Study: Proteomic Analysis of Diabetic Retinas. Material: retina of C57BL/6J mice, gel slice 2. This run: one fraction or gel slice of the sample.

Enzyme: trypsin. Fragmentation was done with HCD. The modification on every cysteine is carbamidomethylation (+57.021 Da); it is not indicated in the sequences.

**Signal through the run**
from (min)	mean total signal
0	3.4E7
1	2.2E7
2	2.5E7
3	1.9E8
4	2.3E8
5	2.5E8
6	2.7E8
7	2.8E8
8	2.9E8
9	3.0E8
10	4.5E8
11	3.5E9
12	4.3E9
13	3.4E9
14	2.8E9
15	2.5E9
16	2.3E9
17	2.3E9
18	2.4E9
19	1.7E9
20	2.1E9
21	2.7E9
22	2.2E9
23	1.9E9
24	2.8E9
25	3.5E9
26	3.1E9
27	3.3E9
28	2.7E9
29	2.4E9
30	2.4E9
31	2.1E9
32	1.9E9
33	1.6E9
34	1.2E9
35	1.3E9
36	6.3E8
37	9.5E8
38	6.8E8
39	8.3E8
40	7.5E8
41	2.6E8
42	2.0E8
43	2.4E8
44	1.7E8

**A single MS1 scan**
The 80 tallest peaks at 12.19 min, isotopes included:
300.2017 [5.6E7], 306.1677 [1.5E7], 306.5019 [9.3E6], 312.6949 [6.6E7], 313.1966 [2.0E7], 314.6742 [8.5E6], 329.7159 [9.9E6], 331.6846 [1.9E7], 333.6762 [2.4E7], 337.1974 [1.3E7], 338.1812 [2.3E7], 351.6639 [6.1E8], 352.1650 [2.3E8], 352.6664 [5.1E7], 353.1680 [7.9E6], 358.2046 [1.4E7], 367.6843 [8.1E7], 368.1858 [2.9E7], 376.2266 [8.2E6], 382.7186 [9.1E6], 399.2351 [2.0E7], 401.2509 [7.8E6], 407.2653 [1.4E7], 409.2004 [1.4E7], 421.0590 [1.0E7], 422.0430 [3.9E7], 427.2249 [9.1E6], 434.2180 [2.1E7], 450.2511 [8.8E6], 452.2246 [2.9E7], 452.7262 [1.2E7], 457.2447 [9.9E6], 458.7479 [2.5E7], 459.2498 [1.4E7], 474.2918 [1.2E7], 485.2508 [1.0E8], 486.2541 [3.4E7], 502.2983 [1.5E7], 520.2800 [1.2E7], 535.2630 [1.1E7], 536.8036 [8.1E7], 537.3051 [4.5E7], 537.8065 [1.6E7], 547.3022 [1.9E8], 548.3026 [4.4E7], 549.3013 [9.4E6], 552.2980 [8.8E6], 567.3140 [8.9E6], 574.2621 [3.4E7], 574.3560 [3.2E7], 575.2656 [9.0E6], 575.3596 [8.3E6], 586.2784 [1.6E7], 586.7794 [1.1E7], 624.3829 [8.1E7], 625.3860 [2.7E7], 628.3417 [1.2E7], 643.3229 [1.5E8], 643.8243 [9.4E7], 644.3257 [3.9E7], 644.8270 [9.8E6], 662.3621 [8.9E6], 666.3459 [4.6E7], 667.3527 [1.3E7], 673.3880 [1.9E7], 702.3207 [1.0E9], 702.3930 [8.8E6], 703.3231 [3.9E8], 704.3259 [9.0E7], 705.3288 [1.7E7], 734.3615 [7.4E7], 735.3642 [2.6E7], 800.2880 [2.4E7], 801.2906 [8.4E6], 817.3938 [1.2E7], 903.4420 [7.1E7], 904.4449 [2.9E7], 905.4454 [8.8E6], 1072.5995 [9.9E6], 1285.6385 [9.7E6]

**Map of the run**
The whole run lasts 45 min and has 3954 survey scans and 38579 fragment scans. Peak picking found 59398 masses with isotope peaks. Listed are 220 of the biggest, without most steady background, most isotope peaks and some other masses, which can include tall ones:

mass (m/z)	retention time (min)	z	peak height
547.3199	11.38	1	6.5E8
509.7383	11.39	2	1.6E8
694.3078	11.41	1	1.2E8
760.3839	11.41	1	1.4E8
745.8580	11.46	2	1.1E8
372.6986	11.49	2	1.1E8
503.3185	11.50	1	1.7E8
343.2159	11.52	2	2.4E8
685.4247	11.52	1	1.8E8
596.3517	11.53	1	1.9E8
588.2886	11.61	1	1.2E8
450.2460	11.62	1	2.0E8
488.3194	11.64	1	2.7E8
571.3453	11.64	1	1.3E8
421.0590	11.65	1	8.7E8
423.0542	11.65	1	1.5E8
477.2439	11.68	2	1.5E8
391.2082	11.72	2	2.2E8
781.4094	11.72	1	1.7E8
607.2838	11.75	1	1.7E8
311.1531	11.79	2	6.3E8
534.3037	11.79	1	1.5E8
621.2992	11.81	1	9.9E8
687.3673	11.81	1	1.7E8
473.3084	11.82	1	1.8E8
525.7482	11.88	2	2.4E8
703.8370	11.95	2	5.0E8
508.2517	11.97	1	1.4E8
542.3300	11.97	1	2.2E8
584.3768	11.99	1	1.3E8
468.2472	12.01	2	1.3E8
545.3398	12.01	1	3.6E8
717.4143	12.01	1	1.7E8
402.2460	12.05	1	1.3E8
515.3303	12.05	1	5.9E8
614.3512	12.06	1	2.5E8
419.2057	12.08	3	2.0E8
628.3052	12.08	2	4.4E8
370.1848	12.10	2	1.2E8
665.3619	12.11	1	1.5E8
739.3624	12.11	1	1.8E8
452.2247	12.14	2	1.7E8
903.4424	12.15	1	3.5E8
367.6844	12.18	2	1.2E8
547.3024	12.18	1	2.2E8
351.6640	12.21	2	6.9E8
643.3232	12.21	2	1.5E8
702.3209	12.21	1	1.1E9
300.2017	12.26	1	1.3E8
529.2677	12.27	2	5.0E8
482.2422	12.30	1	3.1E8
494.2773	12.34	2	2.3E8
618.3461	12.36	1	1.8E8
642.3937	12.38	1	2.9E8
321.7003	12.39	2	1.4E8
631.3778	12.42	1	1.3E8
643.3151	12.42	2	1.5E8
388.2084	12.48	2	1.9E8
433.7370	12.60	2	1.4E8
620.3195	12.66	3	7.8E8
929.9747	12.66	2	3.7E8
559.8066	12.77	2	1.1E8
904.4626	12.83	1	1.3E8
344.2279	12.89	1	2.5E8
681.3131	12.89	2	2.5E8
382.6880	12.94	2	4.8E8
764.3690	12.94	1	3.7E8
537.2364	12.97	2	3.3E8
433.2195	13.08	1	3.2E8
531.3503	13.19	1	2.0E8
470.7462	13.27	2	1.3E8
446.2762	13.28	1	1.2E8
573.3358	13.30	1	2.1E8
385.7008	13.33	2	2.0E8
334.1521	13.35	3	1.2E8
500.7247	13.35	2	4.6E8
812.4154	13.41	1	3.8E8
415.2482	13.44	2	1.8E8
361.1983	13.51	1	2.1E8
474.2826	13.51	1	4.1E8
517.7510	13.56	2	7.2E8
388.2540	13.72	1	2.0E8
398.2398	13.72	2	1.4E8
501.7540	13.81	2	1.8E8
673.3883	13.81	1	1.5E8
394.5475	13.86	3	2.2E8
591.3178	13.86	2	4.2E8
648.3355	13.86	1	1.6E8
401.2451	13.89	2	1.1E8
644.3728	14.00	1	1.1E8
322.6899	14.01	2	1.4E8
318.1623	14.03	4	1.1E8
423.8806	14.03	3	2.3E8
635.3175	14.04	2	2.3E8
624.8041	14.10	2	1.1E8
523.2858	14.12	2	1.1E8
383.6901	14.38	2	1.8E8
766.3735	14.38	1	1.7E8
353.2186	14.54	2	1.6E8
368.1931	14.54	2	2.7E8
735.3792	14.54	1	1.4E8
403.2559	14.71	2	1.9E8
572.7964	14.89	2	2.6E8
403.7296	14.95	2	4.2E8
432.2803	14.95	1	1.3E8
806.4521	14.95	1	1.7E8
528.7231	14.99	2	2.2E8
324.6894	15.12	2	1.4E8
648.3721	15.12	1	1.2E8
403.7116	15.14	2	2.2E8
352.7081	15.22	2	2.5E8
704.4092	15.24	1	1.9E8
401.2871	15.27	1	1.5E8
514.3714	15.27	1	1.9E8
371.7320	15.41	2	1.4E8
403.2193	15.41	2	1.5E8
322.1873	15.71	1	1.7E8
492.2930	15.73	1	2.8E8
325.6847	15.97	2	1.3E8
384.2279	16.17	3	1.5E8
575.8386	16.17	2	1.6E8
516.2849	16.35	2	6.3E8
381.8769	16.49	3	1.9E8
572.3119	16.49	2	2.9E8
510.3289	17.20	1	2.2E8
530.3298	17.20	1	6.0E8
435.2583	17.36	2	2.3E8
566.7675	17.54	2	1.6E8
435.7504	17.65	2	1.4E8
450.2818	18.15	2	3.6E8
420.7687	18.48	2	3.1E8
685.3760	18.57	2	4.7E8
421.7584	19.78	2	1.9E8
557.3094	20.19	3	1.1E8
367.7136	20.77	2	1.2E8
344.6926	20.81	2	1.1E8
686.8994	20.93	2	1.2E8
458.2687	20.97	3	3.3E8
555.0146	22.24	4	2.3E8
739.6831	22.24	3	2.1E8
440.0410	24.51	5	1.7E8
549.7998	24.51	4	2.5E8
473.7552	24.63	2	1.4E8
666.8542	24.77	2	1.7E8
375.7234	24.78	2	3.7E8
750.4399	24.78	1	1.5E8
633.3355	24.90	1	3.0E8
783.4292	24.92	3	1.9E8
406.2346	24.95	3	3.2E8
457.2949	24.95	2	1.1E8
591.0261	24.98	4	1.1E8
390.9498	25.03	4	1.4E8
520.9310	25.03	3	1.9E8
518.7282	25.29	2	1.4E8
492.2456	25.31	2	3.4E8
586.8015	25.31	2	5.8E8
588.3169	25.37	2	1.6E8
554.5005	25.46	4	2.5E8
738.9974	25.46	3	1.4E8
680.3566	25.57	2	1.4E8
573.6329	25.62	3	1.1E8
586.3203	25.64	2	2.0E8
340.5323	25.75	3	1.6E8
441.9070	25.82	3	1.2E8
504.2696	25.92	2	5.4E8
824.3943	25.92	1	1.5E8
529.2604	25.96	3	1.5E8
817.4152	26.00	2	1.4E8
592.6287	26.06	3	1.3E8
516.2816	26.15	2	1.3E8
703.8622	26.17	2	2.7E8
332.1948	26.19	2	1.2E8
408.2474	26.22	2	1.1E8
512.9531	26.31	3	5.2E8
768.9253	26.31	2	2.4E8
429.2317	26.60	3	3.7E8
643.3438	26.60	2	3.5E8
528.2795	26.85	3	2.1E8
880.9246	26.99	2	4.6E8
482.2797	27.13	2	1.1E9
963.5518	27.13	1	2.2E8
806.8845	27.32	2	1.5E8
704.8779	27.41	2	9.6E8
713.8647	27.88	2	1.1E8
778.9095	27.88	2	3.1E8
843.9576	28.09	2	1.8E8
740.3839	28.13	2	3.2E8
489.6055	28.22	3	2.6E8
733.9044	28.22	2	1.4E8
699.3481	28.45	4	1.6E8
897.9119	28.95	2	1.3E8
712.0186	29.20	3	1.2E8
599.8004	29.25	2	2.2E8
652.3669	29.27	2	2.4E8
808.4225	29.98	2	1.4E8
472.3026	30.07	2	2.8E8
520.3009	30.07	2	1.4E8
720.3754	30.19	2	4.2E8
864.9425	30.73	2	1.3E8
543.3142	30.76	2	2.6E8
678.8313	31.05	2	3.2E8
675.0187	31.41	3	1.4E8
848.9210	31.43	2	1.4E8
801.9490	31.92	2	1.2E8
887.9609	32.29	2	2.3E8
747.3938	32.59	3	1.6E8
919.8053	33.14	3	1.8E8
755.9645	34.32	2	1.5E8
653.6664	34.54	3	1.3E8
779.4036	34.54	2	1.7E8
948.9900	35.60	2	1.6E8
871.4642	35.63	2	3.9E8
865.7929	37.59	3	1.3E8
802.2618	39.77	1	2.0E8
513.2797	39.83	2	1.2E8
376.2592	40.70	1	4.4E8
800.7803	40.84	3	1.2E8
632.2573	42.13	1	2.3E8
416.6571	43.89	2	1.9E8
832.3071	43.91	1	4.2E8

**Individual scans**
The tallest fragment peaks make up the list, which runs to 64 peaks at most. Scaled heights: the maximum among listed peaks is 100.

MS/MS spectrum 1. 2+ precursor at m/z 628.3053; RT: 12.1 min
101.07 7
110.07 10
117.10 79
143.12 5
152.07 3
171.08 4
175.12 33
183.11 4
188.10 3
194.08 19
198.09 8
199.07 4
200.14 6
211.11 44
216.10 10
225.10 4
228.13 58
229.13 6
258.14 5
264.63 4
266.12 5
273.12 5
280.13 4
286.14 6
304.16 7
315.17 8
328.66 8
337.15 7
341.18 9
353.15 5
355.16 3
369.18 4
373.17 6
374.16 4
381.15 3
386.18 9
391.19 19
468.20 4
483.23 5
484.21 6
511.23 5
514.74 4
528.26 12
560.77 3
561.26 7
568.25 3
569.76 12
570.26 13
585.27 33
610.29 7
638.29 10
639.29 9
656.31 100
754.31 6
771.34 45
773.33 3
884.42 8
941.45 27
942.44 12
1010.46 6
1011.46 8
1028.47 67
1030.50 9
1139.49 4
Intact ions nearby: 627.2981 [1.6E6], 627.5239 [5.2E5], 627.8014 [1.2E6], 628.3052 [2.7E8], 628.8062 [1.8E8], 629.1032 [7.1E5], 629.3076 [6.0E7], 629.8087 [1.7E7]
Ions assigned: 175.12 is y1+ +R | 304.16 is y2+ +E | 391.19 is y3+ +S | 528.26 is y4+ +H | 585.27 is y5+ +G | 656.31 is y6+ +A | 328.66 is y6++ | 771.34 is y7+ +D | 386.18 is y7++ | 884.42 is y8+ +L | 941.45 is y9+ +G | 1028.47 is y10+ +S | 514.74 is y10++ | 228.13 is b2+ +VQ | 315.17 is b3+ +S | 374.16 is y3-NH3+ | 511.23 is y4-NH3+ | 568.25 is y5-NH3+ | 638.29 is y6-H2O+ | 639.29 is y6-NH3+ | 754.31 is y7-NH3+ | 1010.46 is y10-H2O+ | 1011.46 is y10-NH3+ | 1139.49 is y11-NH3+ | 569.76 is y11-H2O++ | 570.26 is y11-NH3++ | 211.11 is b2-NH3+ | 355.16 is b4-NH3+ | 200.14 is a2+ | 188.10 is internal QS-CO | 198.09 is internal QS-H2O | 216.10 is internal QS | 225.10 is internal HS | 258.14 is internal SGL | 266.12 is internal AGH | 273.12 is internal QSG | 286.14 is internal GLD | 353.15 is internal AGHS | 373.17 is internal SGLD | 381.15 is internal DAGH | 101.07 is immonium Q | 110.07 is immonium H
Likeliest peptide: VQSGLDAGHSER
Match confidence: almost certain

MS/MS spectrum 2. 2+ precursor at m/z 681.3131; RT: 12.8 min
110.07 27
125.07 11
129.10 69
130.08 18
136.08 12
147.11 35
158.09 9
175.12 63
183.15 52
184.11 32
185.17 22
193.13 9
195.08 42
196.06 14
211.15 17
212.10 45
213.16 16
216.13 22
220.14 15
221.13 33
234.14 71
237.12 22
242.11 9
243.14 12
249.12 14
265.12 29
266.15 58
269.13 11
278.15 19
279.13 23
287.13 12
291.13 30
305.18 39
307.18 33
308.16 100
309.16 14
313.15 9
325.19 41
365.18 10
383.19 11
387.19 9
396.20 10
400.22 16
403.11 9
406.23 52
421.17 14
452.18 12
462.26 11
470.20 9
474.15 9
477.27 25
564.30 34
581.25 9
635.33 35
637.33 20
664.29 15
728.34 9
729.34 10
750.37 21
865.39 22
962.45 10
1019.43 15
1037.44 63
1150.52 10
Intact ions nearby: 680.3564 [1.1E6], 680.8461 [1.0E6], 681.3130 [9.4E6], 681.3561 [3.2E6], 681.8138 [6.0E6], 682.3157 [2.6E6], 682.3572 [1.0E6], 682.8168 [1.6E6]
Ions assigned: 147.11 is y1+ +K | 234.14 is y2+ +S | 305.18 is y3+ +A | 406.23 is y4+ +T | 477.27 is y5+ +A | 564.30 is y6+ +S | 635.33 is y7+ +A | 750.37 is y8+ +D | 865.39 is y9+ +D | 1037.44 is y11+ +GD | 1150.52 is y12+ +L | 212.10 is b2+ +NP | 325.19 is b3+ +L | 129.10 is y1-H2O+ | 130.08 is y1-NH3+ | 216.13 is y2-H2O+ | 1019.43 is y11-H2O+ | 195.08 is b2-NH3+ | 307.18 is b3-H2O+ | 308.16 is b3-NH3+ | 365.18 is b4-NH3+ | 184.11 is a2+ | 183.15 is internal PL-CO | 211.15 is internal PL | 383.19 is internal PLGD
Likeliest peptide: NPLGDDDASATASK
Match confidence: almost certain

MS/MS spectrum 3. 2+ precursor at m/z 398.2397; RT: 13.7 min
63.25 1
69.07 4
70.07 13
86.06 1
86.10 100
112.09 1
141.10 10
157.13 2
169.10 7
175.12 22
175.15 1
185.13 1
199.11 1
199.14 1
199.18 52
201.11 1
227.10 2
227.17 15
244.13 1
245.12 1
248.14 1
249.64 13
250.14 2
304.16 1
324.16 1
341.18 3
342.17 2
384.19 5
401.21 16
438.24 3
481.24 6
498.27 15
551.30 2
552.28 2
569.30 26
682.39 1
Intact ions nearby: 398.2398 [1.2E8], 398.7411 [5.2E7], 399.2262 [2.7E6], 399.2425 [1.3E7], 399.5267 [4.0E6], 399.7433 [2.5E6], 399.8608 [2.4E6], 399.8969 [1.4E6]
Ions assigned: 175.12 is y1+ +R | 304.16 is y2+ +E | 401.21 is y3+ +P | 498.27 is y4+ +P | 249.64 is y4++ | 569.30 is y5+ +A | 682.39 is y6+ +I | 227.17 is b2+ +II | 384.19 is y3-NH3+ | 481.24 is y4-NH3+ | 551.30 is y5-H2O+ | 552.28 is y5-NH3+ | 199.18 is a2+ | 141.10 is internal AP-CO | 157.13 is internal IA-CO | 169.10 is internal AP | 185.13 is internal IA | 227.10 is internal PE | 324.16 is internal PPE | 70.07 is immonium P | 86.10 is immonium L/I | 112.09 is immonium R-NH3
Likeliest peptide: IIAPPER
Match confidence: almost certain

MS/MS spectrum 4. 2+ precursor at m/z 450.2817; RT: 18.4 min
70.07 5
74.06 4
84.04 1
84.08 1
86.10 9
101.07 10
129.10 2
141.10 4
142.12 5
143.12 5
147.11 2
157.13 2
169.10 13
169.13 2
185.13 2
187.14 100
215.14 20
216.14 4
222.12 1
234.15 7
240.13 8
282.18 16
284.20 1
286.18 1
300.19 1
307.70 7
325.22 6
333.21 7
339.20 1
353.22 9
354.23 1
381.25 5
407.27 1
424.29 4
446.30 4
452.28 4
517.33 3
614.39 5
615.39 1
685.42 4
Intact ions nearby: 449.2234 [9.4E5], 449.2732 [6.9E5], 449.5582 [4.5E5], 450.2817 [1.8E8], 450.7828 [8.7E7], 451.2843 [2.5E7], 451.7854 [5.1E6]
Ions assigned: 147.11 is y1+ +K | 234.15 is y2+ +S | 333.21 is y3+ +V | 446.30 is y4+ +L | 517.33 is y5+ +A | 614.39 is y6+ +P | 307.70 is y6++ | 685.42 is y7+ +A | 215.14 is b2+ +TI | 286.18 is b3+ +A | 129.10 is y1-H2O+ | 74.06 is a1+ | 187.14 is a2+ | 141.10 is internal AP-CO | 157.13 is internal IA-CO | 169.10 is internal AP | 185.13 is internal IA | 240.13 is internal APA | 282.18 is internal IAP | 284.20 is internal ALV | 300.19 is internal LVS | 353.22 is internal IAPA | 381.25 is internal PALV | 70.07 is immonium P | 84.08 is immonium K-NH3 | 86.10 is immonium L/I
Likeliest peptide: TIAPALVSK
Match confidence: almost certain

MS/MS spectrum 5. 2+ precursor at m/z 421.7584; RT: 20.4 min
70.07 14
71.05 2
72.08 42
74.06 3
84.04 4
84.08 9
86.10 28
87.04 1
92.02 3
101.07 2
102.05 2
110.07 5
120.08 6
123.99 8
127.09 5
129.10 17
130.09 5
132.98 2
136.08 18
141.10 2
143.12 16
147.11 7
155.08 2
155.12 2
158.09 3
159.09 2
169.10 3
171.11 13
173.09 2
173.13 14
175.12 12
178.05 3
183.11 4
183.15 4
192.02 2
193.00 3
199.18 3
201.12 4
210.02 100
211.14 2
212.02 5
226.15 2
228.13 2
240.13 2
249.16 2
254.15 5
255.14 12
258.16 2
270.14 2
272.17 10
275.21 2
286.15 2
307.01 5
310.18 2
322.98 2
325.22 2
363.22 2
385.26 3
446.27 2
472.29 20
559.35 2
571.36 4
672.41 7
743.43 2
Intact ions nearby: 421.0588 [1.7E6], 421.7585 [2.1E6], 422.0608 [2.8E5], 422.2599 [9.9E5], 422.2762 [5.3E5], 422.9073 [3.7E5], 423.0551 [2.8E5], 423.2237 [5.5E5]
Ions assigned: 175.12 is y1+ +R | 272.17 is y2+ +P | 385.26 is y3+ +L | 472.29 is y4+ +S | 672.41 is y6+ +TV | 743.43 is y7+ +A | 171.11 is b2+ +VA | 571.36 is b6+ | 158.09 is y1-NH3+ | 255.14 is y2-NH3+ | 228.13 is y4-NH3++ | 363.22 is y7-H2O++ | 254.15 is b3-H2O+ | 143.12 is a2+ | 155.08 is internal AT-H2O | 173.09 is internal AT | 173.13 is internal TV-CO | 183.11 is internal TV-H2O | 183.15 is internal LP-CO | 201.12 is internal TV | 211.14 is internal LP | 70.07 is immonium P | 72.08 is immonium V | 74.06 is immonium T | 86.10 is immonium L/I
Likeliest peptide: VATVSLPR
Match confidence: almost certain

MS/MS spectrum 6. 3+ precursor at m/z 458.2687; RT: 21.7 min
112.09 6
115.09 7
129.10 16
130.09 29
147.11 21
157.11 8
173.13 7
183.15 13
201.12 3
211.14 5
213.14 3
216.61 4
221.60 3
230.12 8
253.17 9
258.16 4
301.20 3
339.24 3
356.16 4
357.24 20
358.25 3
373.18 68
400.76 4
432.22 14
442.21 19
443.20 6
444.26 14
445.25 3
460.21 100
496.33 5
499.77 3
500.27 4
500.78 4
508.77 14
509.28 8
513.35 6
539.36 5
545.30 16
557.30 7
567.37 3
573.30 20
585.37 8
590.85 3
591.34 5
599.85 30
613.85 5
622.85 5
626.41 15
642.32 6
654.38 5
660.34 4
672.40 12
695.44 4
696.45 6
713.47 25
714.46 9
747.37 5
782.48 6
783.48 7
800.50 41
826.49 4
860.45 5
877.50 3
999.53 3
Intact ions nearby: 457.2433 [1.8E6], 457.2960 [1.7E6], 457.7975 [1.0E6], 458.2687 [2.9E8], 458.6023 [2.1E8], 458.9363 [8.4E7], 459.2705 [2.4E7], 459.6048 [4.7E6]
Ions assigned: 147.11 is y1+ +K | 513.35 is y4+ +RPI | 713.47 is y6+ +SL | 357.24 is y6++ | 800.50 is y7+ +S | 400.76 is y7++ | 258.16 is b2+ +RT | 373.18 is b3+ +D | 460.21 is b4+ +S | 573.30 is b5+ +L | 660.34 is b6+ +S | 747.37 is b7+ +S | 860.45 is b8+ +L | 508.77 is b9++ +R | 557.30 is b10++ +P | 613.85 is b11++ +I | 129.10 is y1-H2O+ | 130.09 is y1-NH3+ | 496.33 is y4-NH3+ | 696.45 is y6-NH3+ | 782.48 is y7-H2O+ | 783.48 is y7-NH3+ | 599.85 is y11-H2O++ | 356.16 is b3-NH3+ | 442.21 is b4-H2O+ | 221.60 is b4-H2O++ | 642.32 is b6-H2O+ | 999.53 is b9-NH3+ | 499.77 is b9-H2O++ | 500.27 is b9-NH3++ | 432.22 is a4+ | 173.13 is internal SL-CO | 183.15 is internal PI-CO | 201.12 is internal SL | 211.14 is internal PI | 112.09 is immonium R-NH3
Likeliest peptide: RTDSLSSLRPIK
Match confidence: almost certain

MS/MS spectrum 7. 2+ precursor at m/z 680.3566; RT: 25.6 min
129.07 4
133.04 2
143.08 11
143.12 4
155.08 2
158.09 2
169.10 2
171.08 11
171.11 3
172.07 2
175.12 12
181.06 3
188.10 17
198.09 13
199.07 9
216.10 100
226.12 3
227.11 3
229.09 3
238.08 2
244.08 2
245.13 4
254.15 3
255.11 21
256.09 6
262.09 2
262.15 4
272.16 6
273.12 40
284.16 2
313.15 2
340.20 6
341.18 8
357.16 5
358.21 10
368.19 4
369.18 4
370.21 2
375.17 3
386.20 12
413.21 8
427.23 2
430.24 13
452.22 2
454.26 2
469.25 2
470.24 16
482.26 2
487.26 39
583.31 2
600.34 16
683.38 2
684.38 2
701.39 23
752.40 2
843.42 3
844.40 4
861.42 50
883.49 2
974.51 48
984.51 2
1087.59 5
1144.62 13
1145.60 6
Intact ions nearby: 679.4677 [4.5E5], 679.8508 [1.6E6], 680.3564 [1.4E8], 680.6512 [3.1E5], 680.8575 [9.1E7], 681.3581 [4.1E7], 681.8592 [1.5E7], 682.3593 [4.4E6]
Ions assigned: 175.12 is y1+ +R | 262.15 is y2+ +S | 430.24 is y4+ +PA | 487.26 is y5+ +G | 600.34 is y6+ +I | 701.39 is y7+ +T | 861.42 is y8+ +C | 974.51 is y9+ +I | 1087.59 is y10+ +I | 1144.62 is y11+ +G | 216.10 is b2+ +NT | 273.12 is b3+ +G | 386.20 is b4+ +I | 158.09 is y1-NH3+ | 413.21 is y4-NH3+ | 469.25 is y5-H2O+ | 470.24 is y5-NH3+ | 683.38 is y7-H2O+ | 843.42 is y8-H2O+ | 844.40 is y8-NH3+ | 198.09 is b2-H2O+ | 199.07 is b2-NH3+ | 255.11 is b3-H2O+ | 256.09 is b3-NH3+ | 368.19 is b4-H2O+ | 482.26 is b5-NH3+ | 188.10 is a2+ | 245.13 is a3+ | 358.21 is a4+ | 143.12 is internal GI-CO | 155.08 is internal GP | 169.10 is internal PA | 171.11 is internal GI | 226.12 is internal GPA | 254.15 is internal TGI-H2O | 262.09 is internal CT | 272.16 is internal TGI | 313.15 is internal GPAS | 357.16 is internal ICT-H2O | 375.17 is internal ICT | 133.04 is immonium C(cam)
Likeliest peptide: NTGIICTIGPASR
Match confidence: almost certain

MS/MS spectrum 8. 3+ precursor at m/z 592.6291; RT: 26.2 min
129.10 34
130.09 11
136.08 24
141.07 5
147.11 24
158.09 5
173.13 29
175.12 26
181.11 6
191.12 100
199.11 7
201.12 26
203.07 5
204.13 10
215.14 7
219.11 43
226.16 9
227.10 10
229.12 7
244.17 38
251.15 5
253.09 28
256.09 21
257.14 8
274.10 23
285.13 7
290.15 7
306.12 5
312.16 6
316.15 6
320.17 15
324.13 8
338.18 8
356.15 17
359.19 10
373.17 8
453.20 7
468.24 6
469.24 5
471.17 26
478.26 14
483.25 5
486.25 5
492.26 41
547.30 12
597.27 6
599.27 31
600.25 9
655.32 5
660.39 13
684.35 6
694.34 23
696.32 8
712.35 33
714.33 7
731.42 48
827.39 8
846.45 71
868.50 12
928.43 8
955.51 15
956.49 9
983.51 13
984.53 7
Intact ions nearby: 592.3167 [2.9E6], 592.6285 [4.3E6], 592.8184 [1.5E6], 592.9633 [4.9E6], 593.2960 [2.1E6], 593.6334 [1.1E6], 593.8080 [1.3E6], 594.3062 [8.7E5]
Ions assigned: 147.11 is y1+ +K | 244.17 is y2+ +P | 955.51 is y8+ | 478.26 is y8++ | 219.11 is b2+ +AF | 129.10 is y1-H2O+ | 130.09 is y1-NH3+ | 191.12 is a2+ | 256.09 is internal ASD-H2O | 274.10 is internal ASD | 316.15 is internal SDI | 356.15 is internal PEE | 373.17 is internal EDK | 471.17 is internal DPEE | 599.27 is internal PEEDK | 712.35 is internal PEEDKI
Likeliest peptide: AFASDITDPEEDKIPK
Match confidence: highly likely

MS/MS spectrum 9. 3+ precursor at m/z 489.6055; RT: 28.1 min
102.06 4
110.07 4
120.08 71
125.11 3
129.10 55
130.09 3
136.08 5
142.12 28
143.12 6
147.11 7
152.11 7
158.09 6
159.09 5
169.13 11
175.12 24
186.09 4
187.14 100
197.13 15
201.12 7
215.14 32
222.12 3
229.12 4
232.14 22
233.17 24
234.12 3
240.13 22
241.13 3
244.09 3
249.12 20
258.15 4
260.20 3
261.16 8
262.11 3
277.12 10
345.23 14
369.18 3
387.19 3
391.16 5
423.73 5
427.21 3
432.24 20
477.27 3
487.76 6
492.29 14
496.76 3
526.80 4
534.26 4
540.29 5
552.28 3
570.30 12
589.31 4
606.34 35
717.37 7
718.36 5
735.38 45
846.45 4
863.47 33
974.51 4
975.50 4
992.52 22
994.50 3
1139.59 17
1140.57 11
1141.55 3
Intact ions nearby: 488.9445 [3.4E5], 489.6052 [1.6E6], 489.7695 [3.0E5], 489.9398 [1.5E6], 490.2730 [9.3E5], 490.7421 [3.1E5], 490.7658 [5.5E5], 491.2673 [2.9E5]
Ions assigned: 175.12 is y1+ +R | 232.14 is y2+ +G | 345.23 is y3+ +I | 492.29 is y4+ +F | 606.34 is y5+ +N | 735.38 is y6+ +E | 863.47 is y7+ +K | 432.24 is y7++ | 992.52 is y8+ +E | 496.76 is y8++ | 1139.59 is y9+ +F | 570.30 is y9++ | 215.14 is b2+ +IT | 158.09 is y1-NH3+ | 589.31 is y5-NH3+ | 717.37 is y6-H2O+ | 718.36 is y6-NH3+ | 846.45 is y7-NH3+ | 423.73 is y7-NH3++ | 974.51 is y8-H2O+ | 487.76 is y8-H2O++ | 197.13 is b2-H2O+ | 187.14 is a2+ | 240.13 is internal EK-H2O | 244.09 is internal EN | 249.12 is internal FE-CO | 258.15 is internal EK | 277.12 is internal FE | 369.18 is internal EKE-H2O | 387.19 is internal EKE | 391.16 is internal ENF | 534.26 is internal FEKE | 102.06 is immonium E | 120.08 is immonium F | 241.13 is internal EK-H2O isotope
Likeliest peptide: ITIFEKENFIGR
Match confidence: almost certain

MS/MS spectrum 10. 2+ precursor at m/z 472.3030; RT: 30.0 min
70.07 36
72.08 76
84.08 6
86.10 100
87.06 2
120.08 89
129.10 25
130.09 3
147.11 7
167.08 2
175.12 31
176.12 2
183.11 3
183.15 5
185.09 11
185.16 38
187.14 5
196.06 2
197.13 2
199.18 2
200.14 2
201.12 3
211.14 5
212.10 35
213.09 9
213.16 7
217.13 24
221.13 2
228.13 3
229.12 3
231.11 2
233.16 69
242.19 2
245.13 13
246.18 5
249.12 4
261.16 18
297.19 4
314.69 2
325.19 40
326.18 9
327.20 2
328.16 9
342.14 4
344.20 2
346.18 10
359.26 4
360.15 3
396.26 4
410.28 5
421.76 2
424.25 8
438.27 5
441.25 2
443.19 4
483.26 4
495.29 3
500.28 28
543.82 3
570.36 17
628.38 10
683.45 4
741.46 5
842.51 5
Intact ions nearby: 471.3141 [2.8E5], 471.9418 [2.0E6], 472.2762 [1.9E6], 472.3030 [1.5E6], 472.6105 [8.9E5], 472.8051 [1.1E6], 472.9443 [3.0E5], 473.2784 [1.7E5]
Ions assigned: 147.11 is y1+ +K | 246.18 is y2+ +V | 359.26 is y3+ +I | 570.36 is y5+ +PN | 683.45 is y6+ +I | 261.16 is b2+ +FI | 129.10 is y1-H2O+ | 130.09 is y1-NH3+ | 233.16 is a2+ | 183.15 is internal IP-CO | 211.14 is internal IP | 212.10 is internal PN | 325.19 is internal IPN | 327.20 is internal NIV | 424.25 is internal PNIV | 438.27 is internal IIPN | 70.07 is immonium P | 72.08 is immonium V | 84.08 is immonium K-NH3 | 86.10 is immonium L/I | 87.06 is immonium N | 120.08 is immonium F
Likeliest peptide: FIIPNIVK
Match confidence: highly likely
Likely also present: VLDPFTIKPLDR (3+, m/z 471.94): 175.12 is y1+ | 213.16 is b2+ | 500.28 is y4+ | 628.38 is y5+ | 741.46 is y6+ | 842.51 is y7+

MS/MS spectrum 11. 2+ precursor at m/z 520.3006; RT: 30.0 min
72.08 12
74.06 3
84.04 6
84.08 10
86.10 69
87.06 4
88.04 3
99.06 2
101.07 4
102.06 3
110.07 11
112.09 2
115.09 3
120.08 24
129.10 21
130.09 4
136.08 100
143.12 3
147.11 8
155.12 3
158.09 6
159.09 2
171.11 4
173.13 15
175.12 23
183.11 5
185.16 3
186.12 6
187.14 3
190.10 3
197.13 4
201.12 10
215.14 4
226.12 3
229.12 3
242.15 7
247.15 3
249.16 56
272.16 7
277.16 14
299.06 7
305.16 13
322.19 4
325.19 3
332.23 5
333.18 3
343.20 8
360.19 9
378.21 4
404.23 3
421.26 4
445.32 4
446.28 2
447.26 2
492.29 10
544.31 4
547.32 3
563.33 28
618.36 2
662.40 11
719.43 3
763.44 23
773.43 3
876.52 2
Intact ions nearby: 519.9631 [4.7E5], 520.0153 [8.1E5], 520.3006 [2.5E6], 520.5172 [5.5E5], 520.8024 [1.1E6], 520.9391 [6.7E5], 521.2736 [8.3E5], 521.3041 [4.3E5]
Ions assigned: 175.12 is y1+ +R | 322.19 is y2+ +F | 421.26 is y3+ +V | 492.29 is y4+ +A | 563.33 is y5+ +A | 662.40 is y6+ +V | 763.44 is y7+ +T | 876.52 is y8+ +L | 277.16 is b2+ +YL | 378.21 is b3+ +T | 158.09 is y1-NH3+ | 305.16 is y2-NH3+ | 404.23 is y3-NH3+ | 360.19 is b3-H2O+ | 249.16 is a2+ | 143.12 is internal VA-CO | 171.11 is internal VA | 173.13 is internal TV-CO | 183.11 is internal TV-H2O | 201.12 is internal TV | 272.16 is internal TVA | 343.20 is internal TVAA | 72.08 is immonium V | 74.06 is immonium T | 86.10 is immonium L/I | 112.09 is immonium R-NH3 | 120.08 is immonium F | 136.08 is immonium Y
Likeliest peptide: YLTVAAVFR
Match confidence: almost certain

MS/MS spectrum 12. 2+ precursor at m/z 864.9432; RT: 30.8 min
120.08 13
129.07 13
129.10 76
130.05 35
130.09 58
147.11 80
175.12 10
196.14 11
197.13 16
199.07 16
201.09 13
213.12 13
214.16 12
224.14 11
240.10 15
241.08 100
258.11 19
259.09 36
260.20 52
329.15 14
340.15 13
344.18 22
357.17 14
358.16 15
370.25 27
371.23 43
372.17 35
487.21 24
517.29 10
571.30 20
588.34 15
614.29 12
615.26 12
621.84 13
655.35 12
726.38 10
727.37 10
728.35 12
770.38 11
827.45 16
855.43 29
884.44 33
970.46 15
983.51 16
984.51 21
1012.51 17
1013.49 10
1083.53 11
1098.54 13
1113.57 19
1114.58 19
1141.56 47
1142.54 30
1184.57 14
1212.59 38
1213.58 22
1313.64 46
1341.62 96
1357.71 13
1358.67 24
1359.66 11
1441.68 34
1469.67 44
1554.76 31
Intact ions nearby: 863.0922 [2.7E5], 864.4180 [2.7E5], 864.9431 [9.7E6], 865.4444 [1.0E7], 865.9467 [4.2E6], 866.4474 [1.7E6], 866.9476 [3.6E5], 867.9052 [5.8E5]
Ions assigned: 147.11 is y1+ +K | 260.20 is y2+ +L | 517.29 is y4+ +EQ | 588.34 is y5+ +A | 621.84 is y10++ | 1357.71 is y11+ +D | 130.05 is b1+ +(ac)-S | 259.09 is b2+ +E | 372.17 is b3+ +L | 487.21 is b4+ +D | 615.26 is b5+ +Q | 728.35 is b6+ +L | 884.44 is b7+ +R | 1012.51 is b8+ +Q | 1141.56 is b9+ +E | 1212.59 is b10+ +A | 1341.62 is b11+ +E | 1469.67 is b12+ +Q | 129.10 is y1-H2O+ | 130.09 is y1-NH3+ | 370.25 is y3-H2O+ | 371.23 is y3-NH3+ | 571.30 is y5-NH3+ | 983.51 is y8-H2O+ | 984.51 is y8-NH3+ | 241.08 is b2-H2O+ | 344.18 is a3+ | 1313.64 is a11+ | 201.09 is internal EA | 258.11 is internal QE | 329.15 is internal QEA | 340.15 is internal ELD-H2O | 357.17 is internal LDQ | 358.16 is internal ELD
Likeliest peptide: (ac)-SELDQLRQEAEQLK
Match confidence: almost certain

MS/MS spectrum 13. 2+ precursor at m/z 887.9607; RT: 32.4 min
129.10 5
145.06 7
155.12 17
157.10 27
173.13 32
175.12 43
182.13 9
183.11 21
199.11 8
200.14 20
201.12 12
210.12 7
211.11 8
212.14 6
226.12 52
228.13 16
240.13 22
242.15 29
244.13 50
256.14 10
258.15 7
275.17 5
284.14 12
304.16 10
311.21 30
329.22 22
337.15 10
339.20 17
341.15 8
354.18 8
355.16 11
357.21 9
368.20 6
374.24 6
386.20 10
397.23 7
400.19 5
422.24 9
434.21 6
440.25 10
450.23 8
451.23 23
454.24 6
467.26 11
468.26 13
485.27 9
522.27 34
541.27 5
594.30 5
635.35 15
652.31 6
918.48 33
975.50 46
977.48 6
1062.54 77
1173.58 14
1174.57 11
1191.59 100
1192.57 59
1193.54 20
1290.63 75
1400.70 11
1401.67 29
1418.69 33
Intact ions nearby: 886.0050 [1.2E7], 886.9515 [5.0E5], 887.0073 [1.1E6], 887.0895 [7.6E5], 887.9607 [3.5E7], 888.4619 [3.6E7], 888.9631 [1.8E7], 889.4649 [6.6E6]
Ions assigned: 175.12 is y1+ +R | 304.16 is y2+ +E | 451.23 is y3+ +F | 522.27 is y4+ +A | 635.35 is y5+ +L | 918.48 is y7+ +PW | 975.50 is y8+ +G | 1062.54 is y9+ +S | 1191.59 is y10+ +E | 1290.63 is y11+ +V | 1418.69 is y12+ +Q | 157.10 is b2+ +VG | 244.13 is b3+ +S | 357.21 is b4+ +I | 485.27 is b5+ +Q | 434.21 is y3-NH3+ | 1400.70 is y12-H2O+ | 1401.67 is y12-NH3+ | 226.12 is b3-H2O+ | 339.20 is b4-H2O+ | 467.26 is b5-H2O+ | 129.10 is a2+ | 145.06 is internal GS | 173.13 is internal SI-CO | 183.11 is internal SI-H2O | 200.14 is internal QV-CO | 201.12 is internal SI | 228.13 is internal QV | 240.13 is internal GSI-H2O | 242.15 is internal IQ | 256.14 is internal PW-CO | 258.15 is internal GSI | 284.14 is internal PW | 386.20 is internal GSIQ | 397.23 is internal PWL
Likeliest peptide: VGSIQVESGPWLAFER
Match confidence: almost certain

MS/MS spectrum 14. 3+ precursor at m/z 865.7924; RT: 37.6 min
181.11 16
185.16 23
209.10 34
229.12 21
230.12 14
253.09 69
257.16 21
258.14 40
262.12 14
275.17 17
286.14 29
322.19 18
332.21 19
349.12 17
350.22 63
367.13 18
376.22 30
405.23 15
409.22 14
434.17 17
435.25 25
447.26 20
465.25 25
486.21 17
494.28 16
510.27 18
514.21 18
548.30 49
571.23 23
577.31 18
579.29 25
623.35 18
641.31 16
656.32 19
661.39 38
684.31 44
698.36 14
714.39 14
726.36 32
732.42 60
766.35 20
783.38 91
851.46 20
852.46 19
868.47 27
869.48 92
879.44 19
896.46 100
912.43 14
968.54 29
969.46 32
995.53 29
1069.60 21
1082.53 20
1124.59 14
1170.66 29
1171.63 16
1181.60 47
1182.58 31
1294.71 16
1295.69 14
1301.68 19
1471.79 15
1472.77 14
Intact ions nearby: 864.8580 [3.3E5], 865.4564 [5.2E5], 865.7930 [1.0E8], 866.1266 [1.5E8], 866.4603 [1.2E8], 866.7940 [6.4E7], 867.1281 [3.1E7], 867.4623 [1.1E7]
Ions assigned: 275.17 is y2+ +QK | 376.22 is y3+ +T | 447.26 is y4+ +A | 548.30 is y5+ +T | 661.39 is y6+ +I | 732.42 is y7+ +A | 869.48 is y8+ +H | 435.25 is y8++ | 968.54 is y9+ +V | 1069.60 is y10+ +T | 1170.66 is y11+ +T | 1301.68 is y12+ +M | 1471.79 is y14+ +GL | 350.22 is b3+ +VIH | 465.25 is b4+ +D | 579.29 is b5+ +N | 726.36 is b6+ +F | 783.38 is b7+ +G | 896.46 is b8+ +I | 995.53 is b9+ +V | 1124.59 is b10+ +E | 1181.60 is b11+ +G | 258.14 is y2-NH3+ | 322.19 is y6-H2O++ | 851.46 is y8-H2O+ | 852.46 is y8-NH3+ | 577.31 is y11-NH3++ | 332.21 is b3-H2O+ | 766.35 is b7-NH3+ | 879.44 is b8-NH3+ | 185.16 is a2+ | 698.36 is a6+ | 868.47 is a8+ | 181.11 is internal HA-CO | 209.10 is internal HA | 229.12 is internal VE | 253.09 is internal HD | 262.12 is internal NF | 367.13 is internal HDN | 409.22 is internal TVHA | 434.17 is internal DNFG | 514.21 is internal HDNF
Likeliest peptide: VIHDNFGIVEGLMTTVHAITATQK
Match confidence: almost certain

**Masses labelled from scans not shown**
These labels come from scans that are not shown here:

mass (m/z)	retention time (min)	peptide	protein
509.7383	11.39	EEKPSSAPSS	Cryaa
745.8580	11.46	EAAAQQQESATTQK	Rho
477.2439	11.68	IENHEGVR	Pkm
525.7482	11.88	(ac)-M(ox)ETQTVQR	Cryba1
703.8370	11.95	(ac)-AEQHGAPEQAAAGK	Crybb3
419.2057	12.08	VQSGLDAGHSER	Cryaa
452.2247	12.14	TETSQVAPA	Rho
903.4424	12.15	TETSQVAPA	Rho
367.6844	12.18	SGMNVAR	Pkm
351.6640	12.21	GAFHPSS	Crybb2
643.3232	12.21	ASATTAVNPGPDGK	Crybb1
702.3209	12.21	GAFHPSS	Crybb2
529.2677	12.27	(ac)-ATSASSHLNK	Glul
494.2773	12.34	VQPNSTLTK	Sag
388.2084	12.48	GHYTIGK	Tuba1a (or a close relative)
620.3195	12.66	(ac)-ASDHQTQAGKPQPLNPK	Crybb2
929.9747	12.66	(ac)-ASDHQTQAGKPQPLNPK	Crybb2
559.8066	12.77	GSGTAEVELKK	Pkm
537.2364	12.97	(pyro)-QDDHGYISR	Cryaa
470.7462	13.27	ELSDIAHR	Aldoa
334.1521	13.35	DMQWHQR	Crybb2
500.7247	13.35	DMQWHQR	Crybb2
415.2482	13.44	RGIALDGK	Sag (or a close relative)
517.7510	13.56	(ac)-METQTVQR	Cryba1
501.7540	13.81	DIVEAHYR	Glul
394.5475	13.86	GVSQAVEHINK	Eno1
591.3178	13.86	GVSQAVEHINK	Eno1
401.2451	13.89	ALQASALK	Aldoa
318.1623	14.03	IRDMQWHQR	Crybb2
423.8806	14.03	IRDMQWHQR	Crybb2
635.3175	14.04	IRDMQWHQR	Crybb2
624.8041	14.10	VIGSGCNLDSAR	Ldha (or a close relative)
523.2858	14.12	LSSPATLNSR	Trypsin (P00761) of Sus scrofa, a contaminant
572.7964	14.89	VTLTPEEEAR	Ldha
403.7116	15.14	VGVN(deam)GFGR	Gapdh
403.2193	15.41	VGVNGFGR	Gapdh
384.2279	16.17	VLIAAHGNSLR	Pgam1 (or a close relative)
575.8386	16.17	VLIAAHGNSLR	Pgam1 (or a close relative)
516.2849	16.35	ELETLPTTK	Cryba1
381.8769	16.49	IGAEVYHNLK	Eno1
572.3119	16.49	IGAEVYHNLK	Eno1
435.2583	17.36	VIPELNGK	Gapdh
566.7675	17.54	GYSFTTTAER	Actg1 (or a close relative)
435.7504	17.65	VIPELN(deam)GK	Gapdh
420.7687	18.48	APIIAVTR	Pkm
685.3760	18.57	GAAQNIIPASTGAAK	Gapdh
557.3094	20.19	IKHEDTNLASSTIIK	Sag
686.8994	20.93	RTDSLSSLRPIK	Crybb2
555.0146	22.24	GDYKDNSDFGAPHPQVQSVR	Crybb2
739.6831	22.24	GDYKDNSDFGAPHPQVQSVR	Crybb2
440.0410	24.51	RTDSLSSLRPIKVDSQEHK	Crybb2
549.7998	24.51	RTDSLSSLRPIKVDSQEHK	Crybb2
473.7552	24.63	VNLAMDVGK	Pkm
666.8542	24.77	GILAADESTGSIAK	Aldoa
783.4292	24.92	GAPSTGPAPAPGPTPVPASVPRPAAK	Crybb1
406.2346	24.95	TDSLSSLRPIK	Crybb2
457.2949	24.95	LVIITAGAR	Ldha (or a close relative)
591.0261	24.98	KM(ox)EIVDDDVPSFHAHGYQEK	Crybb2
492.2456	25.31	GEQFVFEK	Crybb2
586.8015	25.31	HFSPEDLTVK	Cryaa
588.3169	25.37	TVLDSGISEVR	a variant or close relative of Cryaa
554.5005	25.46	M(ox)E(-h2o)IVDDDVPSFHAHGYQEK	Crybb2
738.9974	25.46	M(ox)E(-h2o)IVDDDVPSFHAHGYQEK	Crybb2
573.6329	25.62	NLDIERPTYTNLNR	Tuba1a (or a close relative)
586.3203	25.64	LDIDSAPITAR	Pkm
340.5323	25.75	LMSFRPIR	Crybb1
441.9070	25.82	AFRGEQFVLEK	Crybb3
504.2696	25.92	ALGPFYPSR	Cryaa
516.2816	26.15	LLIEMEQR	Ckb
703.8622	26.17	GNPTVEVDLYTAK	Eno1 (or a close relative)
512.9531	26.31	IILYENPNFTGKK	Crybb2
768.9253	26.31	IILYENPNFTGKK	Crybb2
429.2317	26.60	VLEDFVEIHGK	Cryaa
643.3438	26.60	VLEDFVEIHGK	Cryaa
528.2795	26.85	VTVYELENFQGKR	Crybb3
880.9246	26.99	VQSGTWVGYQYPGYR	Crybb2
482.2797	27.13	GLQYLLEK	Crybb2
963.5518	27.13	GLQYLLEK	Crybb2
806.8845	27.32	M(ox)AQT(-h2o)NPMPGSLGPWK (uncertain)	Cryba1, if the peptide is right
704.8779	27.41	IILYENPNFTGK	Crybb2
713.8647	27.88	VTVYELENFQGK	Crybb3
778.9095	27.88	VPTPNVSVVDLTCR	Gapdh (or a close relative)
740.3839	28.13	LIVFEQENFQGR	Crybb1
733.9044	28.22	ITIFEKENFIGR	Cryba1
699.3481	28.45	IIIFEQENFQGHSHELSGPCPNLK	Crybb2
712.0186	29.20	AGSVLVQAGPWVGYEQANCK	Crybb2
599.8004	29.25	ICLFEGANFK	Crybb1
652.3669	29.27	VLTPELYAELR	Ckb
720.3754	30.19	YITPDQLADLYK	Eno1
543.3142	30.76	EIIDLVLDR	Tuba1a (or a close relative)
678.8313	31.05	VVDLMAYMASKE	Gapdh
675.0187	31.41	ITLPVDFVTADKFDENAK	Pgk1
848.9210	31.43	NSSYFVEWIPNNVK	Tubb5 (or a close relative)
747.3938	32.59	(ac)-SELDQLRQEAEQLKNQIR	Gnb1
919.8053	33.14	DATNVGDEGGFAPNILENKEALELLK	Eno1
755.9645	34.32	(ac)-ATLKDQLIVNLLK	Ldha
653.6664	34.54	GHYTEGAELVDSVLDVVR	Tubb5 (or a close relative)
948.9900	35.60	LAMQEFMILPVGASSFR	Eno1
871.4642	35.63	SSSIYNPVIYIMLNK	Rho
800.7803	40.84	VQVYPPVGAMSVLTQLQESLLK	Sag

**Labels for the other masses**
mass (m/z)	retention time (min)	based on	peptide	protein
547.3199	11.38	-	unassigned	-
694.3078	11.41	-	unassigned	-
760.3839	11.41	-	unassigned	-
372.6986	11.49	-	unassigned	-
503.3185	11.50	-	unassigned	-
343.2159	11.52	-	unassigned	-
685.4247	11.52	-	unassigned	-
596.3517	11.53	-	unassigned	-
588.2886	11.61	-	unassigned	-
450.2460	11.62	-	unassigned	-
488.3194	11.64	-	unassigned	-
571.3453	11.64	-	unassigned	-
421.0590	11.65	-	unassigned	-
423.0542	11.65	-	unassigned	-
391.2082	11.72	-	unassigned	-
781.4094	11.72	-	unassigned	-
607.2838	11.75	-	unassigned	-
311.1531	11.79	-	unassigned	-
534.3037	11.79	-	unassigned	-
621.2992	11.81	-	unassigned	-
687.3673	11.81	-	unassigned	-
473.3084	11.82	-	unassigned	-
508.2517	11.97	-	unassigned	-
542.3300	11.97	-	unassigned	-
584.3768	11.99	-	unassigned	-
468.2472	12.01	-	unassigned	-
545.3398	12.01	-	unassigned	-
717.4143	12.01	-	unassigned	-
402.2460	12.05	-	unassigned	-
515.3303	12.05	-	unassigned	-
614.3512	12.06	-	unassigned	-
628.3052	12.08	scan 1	VQSGLDAGHSER	Cryaa
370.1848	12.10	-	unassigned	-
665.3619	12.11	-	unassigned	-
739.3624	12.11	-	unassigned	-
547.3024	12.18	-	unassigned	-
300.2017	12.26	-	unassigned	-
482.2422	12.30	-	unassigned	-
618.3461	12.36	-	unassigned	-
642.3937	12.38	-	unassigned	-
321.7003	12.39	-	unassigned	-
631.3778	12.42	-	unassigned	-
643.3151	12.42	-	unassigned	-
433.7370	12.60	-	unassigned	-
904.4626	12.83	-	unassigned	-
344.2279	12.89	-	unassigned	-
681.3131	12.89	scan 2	NPLGDDDASATASK	Rho
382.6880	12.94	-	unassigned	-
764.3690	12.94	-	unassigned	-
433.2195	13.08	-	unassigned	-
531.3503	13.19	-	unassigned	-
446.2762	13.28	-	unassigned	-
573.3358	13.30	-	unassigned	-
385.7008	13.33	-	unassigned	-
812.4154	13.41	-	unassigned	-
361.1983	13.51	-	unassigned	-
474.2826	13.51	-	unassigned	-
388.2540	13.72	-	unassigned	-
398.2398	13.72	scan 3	IIAPPER	Actg1 (or a close relative)
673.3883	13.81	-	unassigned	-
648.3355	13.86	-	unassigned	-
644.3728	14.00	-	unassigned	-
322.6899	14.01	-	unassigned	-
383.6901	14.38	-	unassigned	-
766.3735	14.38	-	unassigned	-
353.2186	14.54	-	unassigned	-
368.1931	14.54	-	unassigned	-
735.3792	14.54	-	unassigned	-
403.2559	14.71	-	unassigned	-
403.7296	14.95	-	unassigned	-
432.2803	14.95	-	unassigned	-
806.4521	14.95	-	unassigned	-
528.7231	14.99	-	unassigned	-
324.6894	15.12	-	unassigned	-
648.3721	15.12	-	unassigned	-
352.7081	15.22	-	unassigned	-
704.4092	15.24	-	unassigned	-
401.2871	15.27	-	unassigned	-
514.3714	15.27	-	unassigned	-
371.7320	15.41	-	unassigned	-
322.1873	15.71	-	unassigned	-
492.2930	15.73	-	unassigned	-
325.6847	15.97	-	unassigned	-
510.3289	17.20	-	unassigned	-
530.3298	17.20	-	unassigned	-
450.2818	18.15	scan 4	TIAPALVSK	Eno1
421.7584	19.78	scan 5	VATVSLPR	Trypsin (P00761) of Sus scrofa, a contaminant
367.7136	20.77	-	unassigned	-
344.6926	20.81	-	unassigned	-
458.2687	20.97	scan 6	RTDSLSSLRPIK	Crybb2
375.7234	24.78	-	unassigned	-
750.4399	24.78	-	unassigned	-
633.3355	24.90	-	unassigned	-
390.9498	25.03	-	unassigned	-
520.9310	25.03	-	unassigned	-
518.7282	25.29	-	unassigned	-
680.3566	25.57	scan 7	NTGIICTIGPASR	Pkm
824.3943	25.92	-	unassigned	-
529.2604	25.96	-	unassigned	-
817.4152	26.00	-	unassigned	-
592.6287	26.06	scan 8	AFASDITDPEEDKIPK	Sag
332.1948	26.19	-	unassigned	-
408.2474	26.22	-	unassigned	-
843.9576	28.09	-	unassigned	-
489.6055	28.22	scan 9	ITIFEKENFIGR	Cryba1
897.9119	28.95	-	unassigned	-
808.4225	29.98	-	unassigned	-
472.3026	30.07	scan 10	FIIPNIVK	Ldha
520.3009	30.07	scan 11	YLTVAAVFR	Tubb5 (or a close relative)
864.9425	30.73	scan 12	(ac)-SELDQLRQEAEQLK	Gnb1
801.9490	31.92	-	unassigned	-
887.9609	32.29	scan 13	VGSIQVESGPWLAFER	Crybb3
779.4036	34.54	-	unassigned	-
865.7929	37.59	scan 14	VIHDNFGIVEGLMTTVHAITATQK	Gapdh
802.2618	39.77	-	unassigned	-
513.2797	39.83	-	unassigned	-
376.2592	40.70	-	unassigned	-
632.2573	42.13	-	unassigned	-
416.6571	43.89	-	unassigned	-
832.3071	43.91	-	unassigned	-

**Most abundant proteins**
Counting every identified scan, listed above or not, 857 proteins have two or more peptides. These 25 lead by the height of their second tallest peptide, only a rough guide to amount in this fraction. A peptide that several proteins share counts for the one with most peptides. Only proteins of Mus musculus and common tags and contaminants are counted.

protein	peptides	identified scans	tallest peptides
Beta-crystallin B2 (Crybb2, P62696)	66	1056	1.1E9 9.6E8 7.8E8
Beta-A3/A1 crystallin protein (Cryba1, Q9QXC6)	4	31	7.2E8 6.3E8 1.5E8
Alpha-crystallin A chain (Cryaa, P24622)	27	354	5.8E8 5.4E8 4.5E8
Alpha-enolase (Eno1, P17182)	56	957	4.2E8 4.2E8 3.6E8
Glyceraldehyde-3-phosphate dehydrogenase (Gapdh, P16858)	48	567	4.7E8 3.2E8 3.1E8
Tubulin alpha-1A chain (Tuba1a, P68369) (or a close relative)	35	229	3.0E8 2.9E8 2.6E8
Pyruvate kinase PKM (Pkm, P52480)	66	399	3.1E8 2.6E8 2.0E8
L-lactate dehydrogenase A chain (Ldha, P06151)	30	161	2.8E8 2.6E8 1.5E8
Beta-crystallin A1 (Cryba1, P02525)	20	142	3.4E8 2.6E8 9.4E7
Rhodopsin (Rho, P15409)	12	50	3.9E8 2.5E8 1.7E8
S-arrestin (Sag, P20443)	62	498	4.0E8 2.3E8 1.8E8
Beta-crystallin B1 (Crybb1, Q9WVJ5)	35	221	3.2E8 2.3E8 2.2E8
Beta-crystallin B3 (Crybb3, Q9JJU9)	35	134	5.0E8 2.3E8 2.1E8
Glutamine synthetase (Glul, P15105)	32	108	5.0E8 2.2E8 1.8E8
Actin, cytoplasmic 2 (Actg1, P63260)	34	170	1.8E8 1.6E8 1.6E8
Guanine nucleotide-binding protein G(I)/G(S)/G(T) subunit beta-1 (Gnb1, P62874)	21	129	1.6E8 1.6E8 1.6E8
Tubulin beta-5 chain (Tubb5, P99024)	39	323	2.9E8 1.5E8 1.4E8
Creatine kinase B-type (Ckb, Q04447)	29	313	2.4E8 1.3E8 9.6E7
Fructose-bisphosphate aldolase A (Aldoa, P05064)	36	174	1.7E8 1.3E8 1.3E8
Phosphoglycerate mutase 1 (Pgam1, Q9DBJ1)	27	135	1.6E8 1.2E8 1.0E8
Guanine nucleotide-binding protein G(t) subunit alpha-1 (Gnat1, P20612)	25	185	3.5E8 1.1E8 9.3E7
Trypsin (P00761, Sus scrofa), a common contaminant	12	65	1.9E8 1.1E8 7.6E7
Beta-crystallin A2 (Cryba2, Q9JJV1)	15	53	1.7E8 8.8E7 7.4E7
Triosephosphate isomerase (Tpi1, P17751)	24	111	1.1E8 8.7E7 7.3E7
Alpha-crystallin B chain (Cryab, P23927)	23	149	1.1E8 8.5E7 7.6E7